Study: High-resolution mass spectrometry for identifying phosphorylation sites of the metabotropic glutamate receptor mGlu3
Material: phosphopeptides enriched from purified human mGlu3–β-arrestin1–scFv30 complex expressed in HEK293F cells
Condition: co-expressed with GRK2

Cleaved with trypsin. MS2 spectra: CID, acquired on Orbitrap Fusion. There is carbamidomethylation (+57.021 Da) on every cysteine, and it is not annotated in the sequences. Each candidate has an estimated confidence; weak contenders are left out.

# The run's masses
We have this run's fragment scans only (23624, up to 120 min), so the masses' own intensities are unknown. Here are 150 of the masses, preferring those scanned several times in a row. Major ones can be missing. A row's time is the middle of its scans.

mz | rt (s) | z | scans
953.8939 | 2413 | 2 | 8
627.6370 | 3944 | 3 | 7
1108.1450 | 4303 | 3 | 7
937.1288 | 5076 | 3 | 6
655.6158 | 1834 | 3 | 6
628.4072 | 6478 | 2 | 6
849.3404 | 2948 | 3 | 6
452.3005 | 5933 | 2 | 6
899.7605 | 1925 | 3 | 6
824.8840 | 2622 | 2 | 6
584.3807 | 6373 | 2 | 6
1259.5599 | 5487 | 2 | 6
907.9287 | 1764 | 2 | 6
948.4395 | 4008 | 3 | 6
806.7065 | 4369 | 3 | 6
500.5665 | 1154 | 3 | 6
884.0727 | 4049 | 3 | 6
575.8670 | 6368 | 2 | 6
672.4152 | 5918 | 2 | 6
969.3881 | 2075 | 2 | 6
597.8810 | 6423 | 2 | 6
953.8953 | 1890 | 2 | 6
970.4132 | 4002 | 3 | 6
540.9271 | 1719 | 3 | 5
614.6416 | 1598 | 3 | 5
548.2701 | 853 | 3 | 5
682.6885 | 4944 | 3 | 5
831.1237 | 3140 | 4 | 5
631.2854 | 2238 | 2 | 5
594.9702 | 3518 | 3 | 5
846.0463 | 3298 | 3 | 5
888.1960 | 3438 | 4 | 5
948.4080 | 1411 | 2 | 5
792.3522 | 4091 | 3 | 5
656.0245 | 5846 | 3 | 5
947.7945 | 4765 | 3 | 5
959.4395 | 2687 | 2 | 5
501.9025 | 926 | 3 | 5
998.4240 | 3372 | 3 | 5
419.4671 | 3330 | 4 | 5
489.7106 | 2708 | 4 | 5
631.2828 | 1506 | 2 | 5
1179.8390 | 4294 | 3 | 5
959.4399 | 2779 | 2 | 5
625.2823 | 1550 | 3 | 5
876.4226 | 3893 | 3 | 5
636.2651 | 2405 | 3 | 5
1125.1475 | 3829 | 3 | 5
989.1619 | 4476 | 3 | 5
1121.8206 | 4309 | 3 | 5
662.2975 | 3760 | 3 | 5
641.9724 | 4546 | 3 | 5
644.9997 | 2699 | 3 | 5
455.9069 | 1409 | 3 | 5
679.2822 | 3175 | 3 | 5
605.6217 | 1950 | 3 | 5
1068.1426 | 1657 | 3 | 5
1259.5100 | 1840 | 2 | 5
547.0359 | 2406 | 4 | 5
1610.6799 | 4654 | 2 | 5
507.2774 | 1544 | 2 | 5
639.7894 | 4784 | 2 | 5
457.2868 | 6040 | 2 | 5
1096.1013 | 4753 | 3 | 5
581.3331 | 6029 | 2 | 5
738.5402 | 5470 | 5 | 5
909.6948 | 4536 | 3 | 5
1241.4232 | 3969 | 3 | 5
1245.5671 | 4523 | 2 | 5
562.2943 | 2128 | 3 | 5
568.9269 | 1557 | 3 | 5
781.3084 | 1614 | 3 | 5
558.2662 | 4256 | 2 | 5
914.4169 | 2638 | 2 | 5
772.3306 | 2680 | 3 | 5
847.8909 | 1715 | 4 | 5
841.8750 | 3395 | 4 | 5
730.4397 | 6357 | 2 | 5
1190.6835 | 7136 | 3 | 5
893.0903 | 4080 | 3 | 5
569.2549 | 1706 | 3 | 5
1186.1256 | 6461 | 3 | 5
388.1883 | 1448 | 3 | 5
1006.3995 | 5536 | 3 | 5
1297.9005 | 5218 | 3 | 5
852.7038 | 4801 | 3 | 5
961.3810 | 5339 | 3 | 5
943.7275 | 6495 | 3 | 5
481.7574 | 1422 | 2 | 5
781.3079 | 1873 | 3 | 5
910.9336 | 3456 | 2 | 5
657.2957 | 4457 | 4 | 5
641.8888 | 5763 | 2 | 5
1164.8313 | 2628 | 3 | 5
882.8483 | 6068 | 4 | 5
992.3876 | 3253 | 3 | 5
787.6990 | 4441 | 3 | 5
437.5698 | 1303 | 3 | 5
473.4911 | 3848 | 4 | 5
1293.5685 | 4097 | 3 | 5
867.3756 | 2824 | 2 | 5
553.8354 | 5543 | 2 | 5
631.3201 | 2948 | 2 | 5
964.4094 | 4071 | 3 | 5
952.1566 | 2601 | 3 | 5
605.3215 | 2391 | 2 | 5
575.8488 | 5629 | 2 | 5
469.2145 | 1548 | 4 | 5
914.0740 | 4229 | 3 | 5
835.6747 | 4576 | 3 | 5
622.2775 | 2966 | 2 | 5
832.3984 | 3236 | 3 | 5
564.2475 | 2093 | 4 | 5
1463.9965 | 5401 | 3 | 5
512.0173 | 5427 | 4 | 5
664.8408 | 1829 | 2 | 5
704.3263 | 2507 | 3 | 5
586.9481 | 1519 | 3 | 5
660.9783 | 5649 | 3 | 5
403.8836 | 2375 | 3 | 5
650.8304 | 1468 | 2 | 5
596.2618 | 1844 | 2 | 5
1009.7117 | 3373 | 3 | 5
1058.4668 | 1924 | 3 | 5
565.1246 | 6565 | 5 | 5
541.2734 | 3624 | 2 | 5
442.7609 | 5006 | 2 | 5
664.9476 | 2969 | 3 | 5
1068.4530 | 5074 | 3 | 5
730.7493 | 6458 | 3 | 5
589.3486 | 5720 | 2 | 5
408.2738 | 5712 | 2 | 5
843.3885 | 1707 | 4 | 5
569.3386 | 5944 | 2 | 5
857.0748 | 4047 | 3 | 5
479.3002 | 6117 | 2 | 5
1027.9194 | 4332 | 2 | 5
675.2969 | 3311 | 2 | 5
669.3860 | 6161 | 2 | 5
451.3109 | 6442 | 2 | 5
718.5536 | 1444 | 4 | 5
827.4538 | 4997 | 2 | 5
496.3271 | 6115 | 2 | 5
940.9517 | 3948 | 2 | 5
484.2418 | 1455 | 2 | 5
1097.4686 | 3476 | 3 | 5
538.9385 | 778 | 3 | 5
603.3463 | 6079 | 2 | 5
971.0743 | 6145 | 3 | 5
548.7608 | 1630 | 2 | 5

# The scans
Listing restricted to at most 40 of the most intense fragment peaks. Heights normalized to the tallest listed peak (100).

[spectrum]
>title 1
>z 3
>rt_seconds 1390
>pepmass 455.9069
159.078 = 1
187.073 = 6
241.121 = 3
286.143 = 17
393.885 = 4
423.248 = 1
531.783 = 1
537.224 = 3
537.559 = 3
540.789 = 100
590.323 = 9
Match: DAVPKPPLS(ph)PHK
Reliability: possible
From: BEN domain-containing protein 5 (BEND5, Q7L4P6), if the peptide is right
Ions assigned:
y(9)++ 540.789
b(3)+ 286.143
y(10)++ 590.323
b(2)+ 187.073
p-H3PO4+++ 423.248
a(2)+ 159.078
y(9)-H2O++ 531.783

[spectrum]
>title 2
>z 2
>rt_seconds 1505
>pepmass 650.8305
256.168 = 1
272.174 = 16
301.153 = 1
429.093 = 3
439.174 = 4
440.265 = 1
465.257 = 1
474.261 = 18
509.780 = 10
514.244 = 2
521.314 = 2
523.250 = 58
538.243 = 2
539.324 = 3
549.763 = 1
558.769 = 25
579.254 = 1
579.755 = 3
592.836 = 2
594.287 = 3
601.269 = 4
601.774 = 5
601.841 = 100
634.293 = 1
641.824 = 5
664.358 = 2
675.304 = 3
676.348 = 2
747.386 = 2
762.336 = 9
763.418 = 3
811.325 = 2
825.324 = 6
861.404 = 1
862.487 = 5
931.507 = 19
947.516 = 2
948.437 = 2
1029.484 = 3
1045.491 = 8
Match: LAAPSVSHVS(ph)PR
Reliability: confident
From: ATR-interacting protein (ATRIP, Q8WXE1)
Ions assigned:
p-H3PO4++ 601.841
y(9)++ 523.250
y(10)++ 558.769
b(10)-H3PO4+ 931.507
y(9)-H3PO4++ 474.261
y(2)+ 272.174
y(10)-H3PO4++ 509.780
y(6)+ 762.336
y(9)+ 1045.491
p-H2O++ 641.824
b(9)+ 862.487
y(3)+ 439.174
b(10)+ 1029.484
y(11)++ 594.287
b(6)+ 539.324
b(8)+ 763.418
y(5)+ 675.304
y(9)-H3PO4+ 947.516
y(4)+ 538.243
y(6)-H3PO4+ 664.358
y(9)-H2O++ 514.244
b(6)-H2O+ 521.314
y(8)+ 948.437
y(4)-H3PO4+ 440.265
y(7)+ 861.404
b(3)+ 256.168
y(10)-H2O++ 549.763

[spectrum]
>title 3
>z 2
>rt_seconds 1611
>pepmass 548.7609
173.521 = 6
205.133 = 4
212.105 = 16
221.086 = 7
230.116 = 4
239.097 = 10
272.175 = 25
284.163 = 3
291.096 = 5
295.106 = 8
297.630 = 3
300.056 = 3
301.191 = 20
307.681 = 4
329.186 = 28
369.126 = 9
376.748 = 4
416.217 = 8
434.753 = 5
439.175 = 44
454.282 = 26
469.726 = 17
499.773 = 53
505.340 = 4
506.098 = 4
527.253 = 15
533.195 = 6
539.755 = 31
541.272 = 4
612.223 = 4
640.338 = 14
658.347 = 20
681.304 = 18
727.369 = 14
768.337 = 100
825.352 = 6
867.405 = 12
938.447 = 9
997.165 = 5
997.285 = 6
Match: ASAVSELS(ph)PR
Reliability: confident
From: Thyroid hormone receptor-associated protein 3 (THRAP3, Q9Y2W1)
Ions assigned:
y(6)+ 768.337
p-H3PO4++ 499.773
y(3)+ 439.175
p-H2O++ 539.755
b(4)+ 329.186
y(4)-H3PO4+ 454.282
y(2)+ 272.175
b(7)+ 658.347
a(4)+ 301.191
y(5)+ 681.304
y(8)++ 469.726
b(3)-H2O+ 212.105
b(6)-H2O+ 527.253
b(8)-H3PO4+ 727.369
b(7)-H2O+ 640.338
y(7)+ 867.405
y(8)+ 938.447
b(5)+ 416.217
b(8)+ 825.352
b(3)+ 230.116

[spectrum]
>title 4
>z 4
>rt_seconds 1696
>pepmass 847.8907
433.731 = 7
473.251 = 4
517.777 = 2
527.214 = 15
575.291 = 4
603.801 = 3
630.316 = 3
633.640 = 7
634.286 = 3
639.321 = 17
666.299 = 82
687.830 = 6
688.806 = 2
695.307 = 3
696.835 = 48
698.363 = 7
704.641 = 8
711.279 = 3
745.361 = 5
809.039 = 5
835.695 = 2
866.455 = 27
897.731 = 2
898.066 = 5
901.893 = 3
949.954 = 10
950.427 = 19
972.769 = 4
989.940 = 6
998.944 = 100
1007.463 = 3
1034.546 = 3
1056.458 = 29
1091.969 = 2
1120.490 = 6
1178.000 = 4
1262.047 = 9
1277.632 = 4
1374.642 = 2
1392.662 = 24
Match: ASASRPQPAPADGADPPPAEEPEARPDGEGS(ph)PGK
Reliability: probable
From: Breakpoint cluster region protein (BCR, P11274)
Ions assigned:
y(19)++ 998.944
y(19)+++ 666.299
b(15)++ 696.835
y(20)++ 1056.458
b(9)+ 866.455
b(15)+ 1392.662
b(14)++ 639.321
int. PADGAD 527.214
y(19)-H3PO4++ 949.954
y(25)++ 1262.047
y(20)+++ 704.641
b(7)+ 698.363
b(9)++ 433.731
b(15)-H2O++ 687.830
y(19)-H2O++ 989.940
y(22)++ 1120.490
b(16)++ 745.361
y(27)+++ isotope 898.066
b(5)+ 473.251
b(12)++ 575.291
y(23)++ 1178.000
b(14)+ 1277.632
y(29)+++ 972.769
y(17)++ 901.893
b(14)-H2O++ 630.316
b(13)++ 603.801
y(7)+ 711.279
b(11)+ 1034.546
y(20)-H3PO4++ 1007.463
b(15)-H2O+ 1374.642
y(21)++ 1091.969
b(11)++ 517.777
y(27)+++ 897.731
y(13)++ 688.806

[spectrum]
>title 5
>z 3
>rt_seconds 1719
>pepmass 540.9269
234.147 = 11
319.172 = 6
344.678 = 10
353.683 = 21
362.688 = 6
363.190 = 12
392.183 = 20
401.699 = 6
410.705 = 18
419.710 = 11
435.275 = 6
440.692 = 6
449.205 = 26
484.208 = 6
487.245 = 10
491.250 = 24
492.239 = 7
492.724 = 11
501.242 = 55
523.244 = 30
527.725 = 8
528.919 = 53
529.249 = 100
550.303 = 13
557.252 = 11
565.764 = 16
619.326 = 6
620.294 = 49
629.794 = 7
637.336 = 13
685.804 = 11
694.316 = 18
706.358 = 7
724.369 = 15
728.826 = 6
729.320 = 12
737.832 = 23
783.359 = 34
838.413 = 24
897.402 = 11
Match: HLAIDSSNYEQESK
Reliability: confident
From: Metabotropic glutamate receptor 3 (GRM3, Q14832)
Ions assigned:
b(9)++ 501.242
y(5)+ 620.294
y(6)+ 783.359
y(7)++ 449.205
b(8)+ 838.413
y(4)+ 491.250
b(13)++ 737.832
b(7)-H2O++ 353.683
y(6)++ 392.183
b(8)-H2O++ 410.705
b(12)++ 694.316
b(10)++ 565.764
b(7)+ 724.369
b(6)+ 637.336
b(5)+ 550.303
b(13)-NH3++ 729.320
y(3)+ 363.190
y(7)+ 897.402
b(8)++ 419.710
b(10)-NH3++ 557.252
y(2)+ 234.147
y(8)++ 492.724
y(9)-NH3++ 527.725
b(11)++ 629.794
b(9)-H2O++ 492.239
b(7)-H2O+ 706.358
b(7)++ 362.688
b(6)++ 319.172
b(4)+ 435.275
y(8)-NH3++ 484.208
b(6)-H2O+ 619.326
y(7)-NH3++ 440.692
b(13)-H2O++ 728.826

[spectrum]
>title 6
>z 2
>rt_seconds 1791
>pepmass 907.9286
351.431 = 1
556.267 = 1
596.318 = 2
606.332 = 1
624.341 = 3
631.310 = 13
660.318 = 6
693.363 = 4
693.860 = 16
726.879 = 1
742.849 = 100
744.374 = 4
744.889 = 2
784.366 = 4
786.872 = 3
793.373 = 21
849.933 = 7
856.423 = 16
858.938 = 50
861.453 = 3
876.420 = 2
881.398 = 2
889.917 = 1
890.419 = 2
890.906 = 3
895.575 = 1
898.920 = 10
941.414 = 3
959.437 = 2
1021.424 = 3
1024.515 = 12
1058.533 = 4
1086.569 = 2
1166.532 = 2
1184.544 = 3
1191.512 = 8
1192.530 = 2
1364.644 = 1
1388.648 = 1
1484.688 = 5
Match: TQTPPVS(ph)PAPQPTEER
Reliability: probable
From: Src substrate cortactin (CTTN, Q14247)
Ions assigned:
y(13)++ 742.849
p-H3PO4++ 858.938
y(14)++ 793.373
y(13)-H3PO4++ 693.860
y(7)+ 856.423
y(5)+ 631.310
y(9)+ 1024.515
p-H2O++ 898.920
y(10)+ 1191.512
y(13)+ 1484.688
y(14)-H2O++ 784.366
b(7)-H3PO4+ 693.363
b(9)-H2O+ 941.414
b(11)+ 1184.544
b(6)+ 624.341
b(9)-H3PO4+ 861.453
b(11)-H2O+ 1166.532
b(11)-H3PO4+ 1086.569
b(9)+ 959.437
b(6)-H2O+ 606.332
b(13)-H2O+ 1364.644

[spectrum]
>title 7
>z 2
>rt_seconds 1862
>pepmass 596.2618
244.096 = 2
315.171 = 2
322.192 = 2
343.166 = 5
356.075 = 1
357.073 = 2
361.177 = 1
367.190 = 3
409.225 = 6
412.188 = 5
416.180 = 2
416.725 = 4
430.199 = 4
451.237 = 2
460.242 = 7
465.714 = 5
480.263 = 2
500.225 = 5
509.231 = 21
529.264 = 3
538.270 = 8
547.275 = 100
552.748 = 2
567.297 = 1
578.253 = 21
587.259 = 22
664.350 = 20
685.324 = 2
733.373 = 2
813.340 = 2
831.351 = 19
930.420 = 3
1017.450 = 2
Match: SSSVS(ph)PSASFR
Reliability: confident
From: Transducin-like enhancer protein 4 (TLE4, Q04727)
Ions assigned:
p-H3PO4++ 547.275
p-H2O++ 587.259
y(9)++ 509.231
y(6)+ 664.350
y(7)+ 831.351
y(9)-H3PO4++ 460.242
y(3)+ 409.225
b(4)-H2O+ 343.166
y(9)-H2O++ 500.225
y(8)++ 465.714
b(5)-H3PO4+ 430.199
y(8)-H3PO4++ 416.725
y(7)-H3PO4++ 367.190
y(8)+ 930.420
b(3)-H2O+ 244.096
y(10)++ 552.748
b(8)-H3PO4+ 685.324
y(9)+ 1017.450
y(7)-H2O+ 813.340
y(7)++ 416.180
y(2)+ 322.192
y(7)-H3PO4+ 733.373
y(4)+ 480.263
b(4)+ 361.177
y(5)+ 567.297

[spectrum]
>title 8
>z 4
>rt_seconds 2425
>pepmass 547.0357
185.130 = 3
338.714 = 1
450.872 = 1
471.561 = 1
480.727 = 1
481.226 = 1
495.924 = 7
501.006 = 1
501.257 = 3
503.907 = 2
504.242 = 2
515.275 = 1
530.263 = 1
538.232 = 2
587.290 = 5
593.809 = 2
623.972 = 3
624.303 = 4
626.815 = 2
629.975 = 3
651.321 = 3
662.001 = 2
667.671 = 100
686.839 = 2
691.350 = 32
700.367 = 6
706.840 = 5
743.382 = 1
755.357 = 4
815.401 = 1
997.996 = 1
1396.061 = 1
Match: LALQLHPDRNPDDPQAQEK
Reliability: probable
From: DnaJ homolog subfamily B member 11 (DNAJB11, Q9UBS4)
Ions assigned:
y(17)+++ 667.671
y(18)+++ 691.350
b(13)+++ 495.924
y(6)+ 700.367
y(15)+++ 587.290
y(13)++ 755.357
y(16)+++ 629.975
b(2)+ 185.130
y(17)++++ isotope 501.257
y(13)+++ isotope 504.242
y(13)+++ 503.907
y(7)+ 815.401
b(13)++ 743.382
y(17)++++ 501.006
b(6)++ 338.714
y(12)+++ 471.561

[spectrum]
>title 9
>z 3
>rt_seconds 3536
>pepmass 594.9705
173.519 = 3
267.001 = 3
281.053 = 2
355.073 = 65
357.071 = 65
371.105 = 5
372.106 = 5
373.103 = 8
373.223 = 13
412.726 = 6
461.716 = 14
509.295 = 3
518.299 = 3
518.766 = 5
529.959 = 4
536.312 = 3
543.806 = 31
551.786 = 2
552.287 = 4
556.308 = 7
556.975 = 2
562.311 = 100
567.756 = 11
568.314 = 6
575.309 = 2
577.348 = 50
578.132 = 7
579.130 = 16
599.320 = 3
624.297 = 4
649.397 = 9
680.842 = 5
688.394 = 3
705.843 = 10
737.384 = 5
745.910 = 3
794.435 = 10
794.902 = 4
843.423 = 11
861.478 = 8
Match: PPDLLIPDRS(ph)PEPTR
Reliability: confident
From: Peptidyl-prolyl cis-trans isomerase-like 4 (PPIL4, Q8WUA2)
Ions assigned:
p-H3PO4+++ 562.311
b(10)-H3PO4++ 543.806
y(7)++ 461.716
y(3)+ 373.223
y(9)++ 567.756
y(14)++ 843.423
y(14)-H3PO4++ 794.435
b(12)++ 705.843
b(6)+ 649.397
b(8)+ 861.478
y(7)-H3PO4++ 412.726
y(12)++ 737.384
y(11)++ 680.842
y(9)-H3PO4++ 518.766
y(10)++ 624.297
y(13)++ 794.902
y(13)-H3PO4++ 745.910
y(5)+ 599.320
b(5)+ 536.312
b(9)++ 509.295
y(12)-H3PO4++ 688.394
b(5)-H2O+ 518.299
y(10)-H3PO4++ 575.309

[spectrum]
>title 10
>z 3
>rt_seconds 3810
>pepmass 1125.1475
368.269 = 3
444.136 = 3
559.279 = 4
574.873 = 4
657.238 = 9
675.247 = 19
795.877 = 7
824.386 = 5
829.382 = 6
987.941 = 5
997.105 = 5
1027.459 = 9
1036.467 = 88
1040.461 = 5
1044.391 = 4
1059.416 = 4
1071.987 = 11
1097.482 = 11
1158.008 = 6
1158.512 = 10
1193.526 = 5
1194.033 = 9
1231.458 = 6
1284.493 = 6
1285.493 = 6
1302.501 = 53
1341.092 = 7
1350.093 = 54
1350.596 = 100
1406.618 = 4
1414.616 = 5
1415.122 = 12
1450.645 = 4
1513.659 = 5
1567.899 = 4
Match: GGGGDMAEPSEAGDAPPDDGPPGELGPDGPDGPEEK
Reliability: probable
From: U1 small nuclear ribonucleoprotein 70 kDa (SNRNP70, P08621)
Ions assigned:
y(28)++ isotope 1350.596
y(21)++ 1036.467
y(28)++ 1350.093
b(15)+ 1302.501
b(8)+ 675.247
y(29)++ isotope 1415.122
y(11)+ 1097.482
y(22)++ 1071.987
y(24)++ isotope 1158.512
y(25)++ isotope 1194.033
y(21)-H2O++ 1027.459
b(8)-H2O+ 657.238
y(16)++ 795.877
y(28)-H2O++ 1341.092
y(24)++ 1158.008
b(14)+ 1231.458
b(15)-H2O+ isotope 1285.493
b(15)-H2O+ 1284.493
y(29)++ 1414.616
y(25)++ 1193.526
y(17)++ 824.386
y(20)++ 987.941
y(10)+ 1040.461
b(12)+ 1059.416
y(5)+ 559.279

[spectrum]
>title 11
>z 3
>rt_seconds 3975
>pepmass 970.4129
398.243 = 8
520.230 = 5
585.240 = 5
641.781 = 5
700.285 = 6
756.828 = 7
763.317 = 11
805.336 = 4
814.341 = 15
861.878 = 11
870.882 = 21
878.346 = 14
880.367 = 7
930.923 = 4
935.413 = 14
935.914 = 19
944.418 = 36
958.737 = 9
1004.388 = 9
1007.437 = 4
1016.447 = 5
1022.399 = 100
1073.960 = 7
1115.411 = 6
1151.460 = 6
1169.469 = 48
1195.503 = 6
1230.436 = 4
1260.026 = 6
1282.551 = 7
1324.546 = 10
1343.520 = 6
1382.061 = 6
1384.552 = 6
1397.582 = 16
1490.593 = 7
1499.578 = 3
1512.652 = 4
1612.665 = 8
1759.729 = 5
Match: KPATPAEDDEDDDIDLFGSDNEEEDK
Reliability: confident
From: Elongation factor 1-delta (EEF1D, P29692)
Ions assigned:
y(9)+ 1022.399
y(10)+ 1169.469
b(17)++ 944.418
b(16)++ 870.882
b(17)-NH3++ 935.914
y(12)+ 1397.582
b(15)++ 814.341
y(7)+ 878.346
b(17)-H2O++ 935.413
b(16)-H2O++ 861.878
y(6)+ 763.317
b(24)++ 1324.546
y(9)-H2O+ 1004.388
b(4)+ 398.243
y(11)+ 1282.551
b(14)++ 756.828
b(20)++ 1073.960
b(22)++ 1195.503
b(13)++ 700.285
b(23)++ 1260.026
y(10)-H2O+ 1151.460
b(25)++ 1382.061
y(4)+ 520.230
b(19)++ 1016.447
y(10)++ 585.240
y(11)++ 641.781
b(19)-H2O++ 1007.437
b(14)+ 1512.652
b(15)-H2O++ 805.336

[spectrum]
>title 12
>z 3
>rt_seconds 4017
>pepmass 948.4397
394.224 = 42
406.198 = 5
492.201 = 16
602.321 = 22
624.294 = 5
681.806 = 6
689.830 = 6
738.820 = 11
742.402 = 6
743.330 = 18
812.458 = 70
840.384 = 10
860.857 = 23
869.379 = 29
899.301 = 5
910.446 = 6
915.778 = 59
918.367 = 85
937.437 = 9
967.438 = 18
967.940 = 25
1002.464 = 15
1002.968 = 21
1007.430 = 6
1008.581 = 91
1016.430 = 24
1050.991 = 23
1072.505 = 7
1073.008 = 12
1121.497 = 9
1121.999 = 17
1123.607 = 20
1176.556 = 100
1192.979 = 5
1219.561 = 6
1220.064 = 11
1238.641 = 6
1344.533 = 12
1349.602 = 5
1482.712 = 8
Match: GPRT(ph)PPGPPPPDDDEDDPVPLPVSGDK
Reliability: probable
From: Protein virilizer homolog (VIRMA, Q69YN4)
Ions assigned:
y(23)++ 1176.556
y(10)+ 1008.581
b(17)++ 918.367
y(8)+ 812.458
p-H3PO4+++ 915.778
b(4)-H3PO4+ 394.224
b(17)-H3PO4++ 869.379
b(19)-H3PO4++ isotope 967.940
b(19)++ 1016.430
y(20)++ 1050.991
b(16)++ 860.857
y(6)+ 602.321
y(19)++ isotope 1002.968
y(11)+ 1123.607
b(7)+ 743.330
b(19)-H3PO4++ 967.438
b(21)++ isotope 1121.999
b(4)+ 492.201
y(19)++ 1002.464
b(21)-H3PO4++ isotope 1073.008
b(23)++ isotope 1220.064
b(14)++ 738.820
b(8)+ 840.384
b(21)++ 1121.497
b(9)+ 937.437
y(14)+ 1482.712
b(21)-H3PO4++ 1072.505
b(23)++ 1219.561
y(12)+ 1238.641
b(8)-H3PO4+ 742.402
b(19)-H2O++ 1007.430
b(14)-H3PO4++ 689.830
y(4)+ 406.198

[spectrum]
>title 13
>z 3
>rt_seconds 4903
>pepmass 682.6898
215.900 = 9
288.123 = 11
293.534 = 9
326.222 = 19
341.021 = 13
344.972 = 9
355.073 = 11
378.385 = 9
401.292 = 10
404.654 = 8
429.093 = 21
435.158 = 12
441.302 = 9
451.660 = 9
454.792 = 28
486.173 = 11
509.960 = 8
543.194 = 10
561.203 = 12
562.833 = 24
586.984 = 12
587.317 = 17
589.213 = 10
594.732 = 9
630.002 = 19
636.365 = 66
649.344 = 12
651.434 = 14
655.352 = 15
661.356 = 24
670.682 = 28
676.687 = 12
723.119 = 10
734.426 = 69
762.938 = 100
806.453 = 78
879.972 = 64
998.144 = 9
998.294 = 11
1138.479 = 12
Match: TGEM(ox)SGPVFTDSGIHIILR
Reliability: confident
From: Peptidyl-prolyl cis-trans isomerase NIMA-interacting 1 (PIN1, Q13526)
Ions assigned:
y(14)++ 762.938
y(15)++ 806.453
y(13)++ 734.426
y(11)++ 636.365
y(16)++ 879.972
y(8)++ 454.792
p-CH4SO+++ 661.356
y(10)++ 562.833
y(5)++ 326.222
y(17)+++ 630.002
y(16)+++ isotope 587.317
y(5)+ 651.434
b(4)+ 435.158
p-H2O+++ 676.687
y(16)+++ 586.984
b(6)-H2O+ 561.203
b(11)+ 1138.479
b(3)+ 288.123
y(3)+ 401.292

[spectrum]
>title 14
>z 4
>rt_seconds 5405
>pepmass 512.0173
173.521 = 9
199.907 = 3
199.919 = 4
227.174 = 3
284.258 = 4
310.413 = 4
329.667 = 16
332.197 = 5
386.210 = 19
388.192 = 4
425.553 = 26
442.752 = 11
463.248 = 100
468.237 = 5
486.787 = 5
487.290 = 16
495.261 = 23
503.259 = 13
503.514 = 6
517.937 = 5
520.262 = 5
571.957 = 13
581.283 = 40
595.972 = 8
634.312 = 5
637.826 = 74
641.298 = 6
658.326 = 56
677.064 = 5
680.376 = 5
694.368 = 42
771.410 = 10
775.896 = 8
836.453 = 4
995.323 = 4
Match: RHPYFYAPELLYYANK
Reliability: probable
From: Albumin (ALB, P02769, Bos taurus), a common contaminant
Ions assigned:
b(11)+++ 463.248
b(10)++ 637.826
y(5)+ 658.326
b(11)++ 694.368
b(9)++ 581.283
b(10)+++ 425.553
y(4)+ 495.261
y(6)++ 386.210
y(5)++ 329.667
b(13)+++ 571.957
y(7)++ 442.752
y(6)+ 771.410
b(12)++ 775.896
y(5)-NH3+ 641.298
b(7)++ 468.237
y(3)+ 332.197

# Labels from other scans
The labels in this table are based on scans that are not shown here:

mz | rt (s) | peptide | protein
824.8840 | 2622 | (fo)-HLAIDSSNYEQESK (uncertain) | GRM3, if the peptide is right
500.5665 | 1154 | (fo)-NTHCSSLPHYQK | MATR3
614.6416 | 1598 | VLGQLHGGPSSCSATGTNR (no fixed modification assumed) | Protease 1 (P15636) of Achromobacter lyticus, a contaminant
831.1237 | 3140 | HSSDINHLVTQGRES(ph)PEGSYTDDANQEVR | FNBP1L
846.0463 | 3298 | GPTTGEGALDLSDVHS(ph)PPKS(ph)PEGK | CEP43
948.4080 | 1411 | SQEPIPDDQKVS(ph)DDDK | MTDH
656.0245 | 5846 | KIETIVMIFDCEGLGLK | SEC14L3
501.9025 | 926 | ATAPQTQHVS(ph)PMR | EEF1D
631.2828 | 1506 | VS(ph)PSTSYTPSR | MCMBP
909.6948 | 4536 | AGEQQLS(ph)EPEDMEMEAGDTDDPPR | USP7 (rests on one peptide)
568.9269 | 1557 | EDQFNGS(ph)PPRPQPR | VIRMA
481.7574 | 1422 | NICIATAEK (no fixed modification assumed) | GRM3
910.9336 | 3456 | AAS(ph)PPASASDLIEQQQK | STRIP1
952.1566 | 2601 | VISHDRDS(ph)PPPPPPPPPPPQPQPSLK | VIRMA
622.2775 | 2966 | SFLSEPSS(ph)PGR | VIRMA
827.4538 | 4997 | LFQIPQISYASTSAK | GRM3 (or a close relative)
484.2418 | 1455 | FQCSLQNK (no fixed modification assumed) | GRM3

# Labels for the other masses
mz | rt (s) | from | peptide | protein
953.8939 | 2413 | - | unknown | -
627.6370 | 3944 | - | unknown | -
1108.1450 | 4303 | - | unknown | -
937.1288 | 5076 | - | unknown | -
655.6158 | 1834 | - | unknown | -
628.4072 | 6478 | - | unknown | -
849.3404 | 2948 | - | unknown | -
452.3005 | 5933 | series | probably a PEG-type polymer or detergent, in a series 44.026 Da apart in neutral mass | -
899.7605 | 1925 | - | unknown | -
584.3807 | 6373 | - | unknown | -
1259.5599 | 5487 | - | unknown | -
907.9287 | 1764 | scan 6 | TQTPPVS(ph)PAPQPTEER | CTTN
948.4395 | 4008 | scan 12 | GPRT(ph)PPGPPPPDDDEDDPVPLPVSGDK | VIRMA
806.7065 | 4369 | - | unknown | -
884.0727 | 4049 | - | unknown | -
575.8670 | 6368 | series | probably a PEG-type polymer or detergent, in a series 44.026 Da apart in neutral mass | -
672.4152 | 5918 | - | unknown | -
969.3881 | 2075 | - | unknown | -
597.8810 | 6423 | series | probably a PEG-type polymer or detergent, in a series 44.026 Da apart in neutral mass | -
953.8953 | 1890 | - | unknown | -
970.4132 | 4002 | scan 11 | KPATPAEDDEDDDIDLFGSDNEEEDK | EEF1D
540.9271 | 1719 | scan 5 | HLAIDSSNYEQESK | GRM3
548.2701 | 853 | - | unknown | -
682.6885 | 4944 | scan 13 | TGEM(ox)SGPVFTDSGIHIILR | PIN1
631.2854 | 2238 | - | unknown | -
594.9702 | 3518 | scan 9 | PPDLLIPDRS(ph)PEPTR | PPIL4
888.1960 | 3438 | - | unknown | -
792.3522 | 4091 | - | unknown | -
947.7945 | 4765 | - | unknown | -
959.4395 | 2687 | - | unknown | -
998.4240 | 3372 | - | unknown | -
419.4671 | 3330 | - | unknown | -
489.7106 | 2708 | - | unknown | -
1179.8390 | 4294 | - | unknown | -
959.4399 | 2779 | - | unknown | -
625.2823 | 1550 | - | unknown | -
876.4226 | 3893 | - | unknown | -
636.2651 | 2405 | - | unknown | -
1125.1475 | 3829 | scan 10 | GGGGDMAEPSEAGDAPPDDGPPGELGPDGPDGPEEK | SNRNP70
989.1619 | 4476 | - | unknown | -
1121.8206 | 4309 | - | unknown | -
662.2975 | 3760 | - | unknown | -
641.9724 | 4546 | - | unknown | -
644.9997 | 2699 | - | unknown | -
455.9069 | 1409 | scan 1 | DAVPKPPLS(ph)PHK (uncertain) | BEND5, if the peptide is right
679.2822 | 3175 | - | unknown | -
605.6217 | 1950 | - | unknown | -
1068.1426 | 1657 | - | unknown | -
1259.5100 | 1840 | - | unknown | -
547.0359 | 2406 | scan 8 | LALQLHPDRNPDDPQAQEK | DNAJB11
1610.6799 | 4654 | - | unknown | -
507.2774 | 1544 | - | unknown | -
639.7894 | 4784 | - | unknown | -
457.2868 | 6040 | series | probably a PEG-type polymer or detergent, in a series 44.026 Da apart in neutral mass | -
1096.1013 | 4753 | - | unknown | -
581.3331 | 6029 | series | probably a PEG-type polymer or detergent, in a series 44.026 Da apart in neutral mass | -
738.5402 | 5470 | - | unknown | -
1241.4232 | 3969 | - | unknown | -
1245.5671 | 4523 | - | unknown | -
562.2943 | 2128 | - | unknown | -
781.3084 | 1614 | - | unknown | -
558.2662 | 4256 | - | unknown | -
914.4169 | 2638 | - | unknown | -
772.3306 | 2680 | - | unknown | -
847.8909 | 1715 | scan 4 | ASASRPQPAPADGADPPPAEEPEARPDGEGS(ph)PGK | BCR
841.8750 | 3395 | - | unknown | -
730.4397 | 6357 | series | probably a PEG-type polymer or detergent, in a series 44.026 Da apart in neutral mass | -
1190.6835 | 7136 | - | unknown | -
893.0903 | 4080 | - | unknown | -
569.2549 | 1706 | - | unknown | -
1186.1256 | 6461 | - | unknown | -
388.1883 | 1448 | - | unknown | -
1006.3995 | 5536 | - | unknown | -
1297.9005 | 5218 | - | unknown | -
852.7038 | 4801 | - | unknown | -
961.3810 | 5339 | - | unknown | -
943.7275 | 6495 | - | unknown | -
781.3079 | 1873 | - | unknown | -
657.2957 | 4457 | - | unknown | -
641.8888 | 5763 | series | probably a PEG-type polymer or detergent, in a series 44.026 Da apart in neutral mass | -
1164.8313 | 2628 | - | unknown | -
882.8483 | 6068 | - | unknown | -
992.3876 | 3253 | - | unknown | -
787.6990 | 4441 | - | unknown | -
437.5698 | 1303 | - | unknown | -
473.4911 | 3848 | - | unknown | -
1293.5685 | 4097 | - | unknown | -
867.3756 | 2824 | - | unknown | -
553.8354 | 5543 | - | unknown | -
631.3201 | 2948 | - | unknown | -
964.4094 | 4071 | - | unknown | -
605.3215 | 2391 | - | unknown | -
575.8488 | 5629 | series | probably a PEG-type polymer or detergent, in a series 44.026 Da apart in neutral mass | -
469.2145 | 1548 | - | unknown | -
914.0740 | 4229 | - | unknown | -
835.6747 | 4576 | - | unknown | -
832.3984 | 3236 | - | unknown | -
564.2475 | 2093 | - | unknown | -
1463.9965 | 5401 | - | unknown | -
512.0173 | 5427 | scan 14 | RHPYFYAPELLYYANK | ALB of Bos taurus, a contaminant
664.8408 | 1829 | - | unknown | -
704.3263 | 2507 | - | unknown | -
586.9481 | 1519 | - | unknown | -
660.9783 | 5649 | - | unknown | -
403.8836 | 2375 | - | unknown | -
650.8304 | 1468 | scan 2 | LAAPSVSHVS(ph)PR | ATRIP
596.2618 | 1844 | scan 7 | SSSVS(ph)PSASFR | TLE4
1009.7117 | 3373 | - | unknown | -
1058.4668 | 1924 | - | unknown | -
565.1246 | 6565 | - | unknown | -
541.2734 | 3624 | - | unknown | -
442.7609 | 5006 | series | probably a PEG-type polymer or detergent, in a series 44.026 Da apart in neutral mass | -
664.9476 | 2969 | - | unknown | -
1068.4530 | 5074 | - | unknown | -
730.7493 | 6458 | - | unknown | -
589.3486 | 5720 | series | probably a PEG-type polymer or detergent, in a series 44.026 Da apart in neutral mass | -
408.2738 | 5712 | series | probably a PEG-type polymer or detergent, in a series 44.026 Da apart in neutral mass | -
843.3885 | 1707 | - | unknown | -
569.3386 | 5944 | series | probably a PEG-type polymer or detergent, in a series 44.026 Da apart in neutral mass | -
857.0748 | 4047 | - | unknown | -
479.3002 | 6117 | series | probably a PEG-type polymer or detergent, in a series 44.026 Da apart in neutral mass | -
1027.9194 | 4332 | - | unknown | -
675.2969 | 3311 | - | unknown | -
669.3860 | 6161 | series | probably a PEG-type polymer or detergent, in a series 44.026 Da apart in neutral mass | -
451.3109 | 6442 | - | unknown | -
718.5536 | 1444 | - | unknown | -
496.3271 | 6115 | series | probably a PEG-type polymer or detergent, in a series 44.026 Da apart in neutral mass | -
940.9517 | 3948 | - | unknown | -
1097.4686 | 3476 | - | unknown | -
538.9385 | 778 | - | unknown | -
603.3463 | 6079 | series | probably a PEG-type polymer or detergent, in a series 44.026 Da apart in neutral mass | -
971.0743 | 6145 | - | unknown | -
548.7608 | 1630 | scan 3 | ASAVSELS(ph)PR | THRAP3

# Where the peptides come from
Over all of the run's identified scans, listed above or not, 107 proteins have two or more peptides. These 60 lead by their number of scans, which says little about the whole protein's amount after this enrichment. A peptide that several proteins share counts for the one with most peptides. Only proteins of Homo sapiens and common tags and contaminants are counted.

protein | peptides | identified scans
Transitional endoplasmic reticulum ATPase (VCP, P55072) | 36 | 217
Metabotropic glutamate receptor 3 (GRM3, Q14832) | 32 | 178
Hemoglobin subunit alpha (HBA1, P69905) | 2 | 148
Matrin-3 (MATR3, P43243) | 28 | 123
Hemoglobin subunit delta (HBD, P02042) (or a close relative) | 2 | 94
Calnexin (CANX, P27824) | 9 | 92
Src substrate cortactin (CTTN, Q14247) | 14 | 81
Abl interactor 1 (ABI1, Q8IZP0) | 4 | 76
RNA-binding protein 10 (RBM10, P98175) | 9 | 68
Actin, cytoplasmic 2 (ACTG1, P63261) (or a close relative) | 9 | 50
Albumin (ALB, P02769, Bos taurus), a common contaminant | 12 | 49
Protease 1 (P15636, Achromobacter lyticus), a common contaminant | 9 | 47
Alpha-2-HS-glycoprotein (AHSG, P12763, Bos taurus), a common contaminant | 4 | 44
Endoplasmic reticulum chaperone BiP (HSPA5, P11021) | 18 | 41
Mini-chromosome maintenance complex-binding protein (MCMBP, Q9BTE3) | 7 | 41
Acyl-coenzyme A thioesterase 9, mitochondrial (ACOT9, Q9Y305) | 12 | 40
Protein virilizer homolog (VIRMA, Q69YN4) | 5 | 40
Elongation factor 1-delta (EEF1D, P29692) | 4 | 35
Breakpoint cluster region protein (BCR, P11274) | 4 | 34
Atlastin-2 (ATL2, Q8NHH9) | 7 | 29
Heat shock 70 kDa protein 1A (HSPA1A, P0DMV8) | 13 | 27
Bcl-2-associated transcription factor 1 (BCLAF1, Q9NYF8) | 5 | 26
ATR-interacting protein (ATRIP, Q8WXE1) | 2 | 25
Endoribonuclease Dicer (DICER1, Q9UPY3) | 10 | 22
Lamina-associated polypeptide 2, isoform alpha (TMPO, P42166) | 3 | 22
Centrosomal protein 43 (CEP43, O95684) | 3 | 21
Formin-binding protein 1-like (FNBP1L, Q5T0N5) | 8 | 20
Transducin-like enhancer protein 4 (TLE4, Q04727) | 5 | 20
Cyclin-dependent kinase 11B (CDK11B, P21127) | 5 | 20
Alpha-synuclein (SNCA, P37840) | 4 | 20
Thioredoxin-related transmembrane protein 1 (TMX1, Q9H3N1) | 2 | 20
Chromodomain-helicase-DNA-binding protein 4 (CHD4, Q14839) | 11 | 18
Forkhead box protein P1 (FOXP1, Q9H334) | 5 | 18
BEN domain-containing protein 5 (BEND5, Q7L4P6) | 2 | 18
Peptidyl-prolyl cis-trans isomerase NIMA-interacting 1 (PIN1, Q13526) | 2 | 18
Striatin-interacting protein 1 (STRIP1, Q5VSL9) | 3 | 17
Histone deacetylase 2 (HDAC2, Q92769) | 2 | 17
Zinc finger protein 830 (ZNF830, Q96NB3) | 4 | 16
Angiomotin (AMOT, Q4VCS5) | 3 | 16
DnaJ homolog subfamily B member 11 (DNAJB11, Q9UBS4) | 5 | 14
Beta-arrestin-1 (ARRB1, P49407) | 5 | 14
Prolyl 3-hydroxylase 1 (P3H1, Q32P28) | 7 | 13
Stromal cell-derived factor 2-like protein 1 (SDF2L1, Q9HCN8) | 3 | 13
E3 ubiquitin-protein ligase CBL (CBL, P22681) | 2 | 13
Peptidyl-prolyl cis-trans isomerase-like 4 (PPIL4, Q8WUA2) | 3 | 12
Isoform 2 of Disks large homolog 1 (DLG1, Q12959-2) | 3 | 12
Zinc finger CCCH domain-containing protein 13 (ZC3H13, Q5T200) | 2 | 12
Protein LYRIC (MTDH, Q86UE4) | 2 | 11
CDK-activating kinase assembly factor MAT1 (MNAT1, P51948) | 2 | 11
General transcription and DNA repair factor IIH helicase/translocase subunit XPB (ERCC3, P19447) | 2 | 11
WD repeat and HMG-box DNA-binding protein 1 (WDHD1, O75717) | 7 | 10
Staphylococcal nuclease domain-containing protein 1 (SND1, Q7KZF4) | 7 | 9
Transcription elongation factor SPT6 (SUPT6H, Q7KZ85) | 4 | 9
Thyroid hormone receptor-associated protein 3 (THRAP3, Q9Y2W1) | 3 | 9
Peroxiredoxin-6 (PRDX6, P30041) | 2 | 9
Prolyl 3-hydroxylase 2 (P3H2, Q8IVL5) | 6 | 8
Syndetin (VPS50, Q96JG6) | 4 | 8
Heterogeneous nuclear ribonucleoprotein L (HNRNPL, P14866) | 3 | 8
Elongation factor Tu, mitochondrial (TUFM, P49411) | 2 | 8
Dolichyl-diphosphooligosaccharide--protein glycosyltransferase subunit 1 (RPN1, P04843) | 6 | 7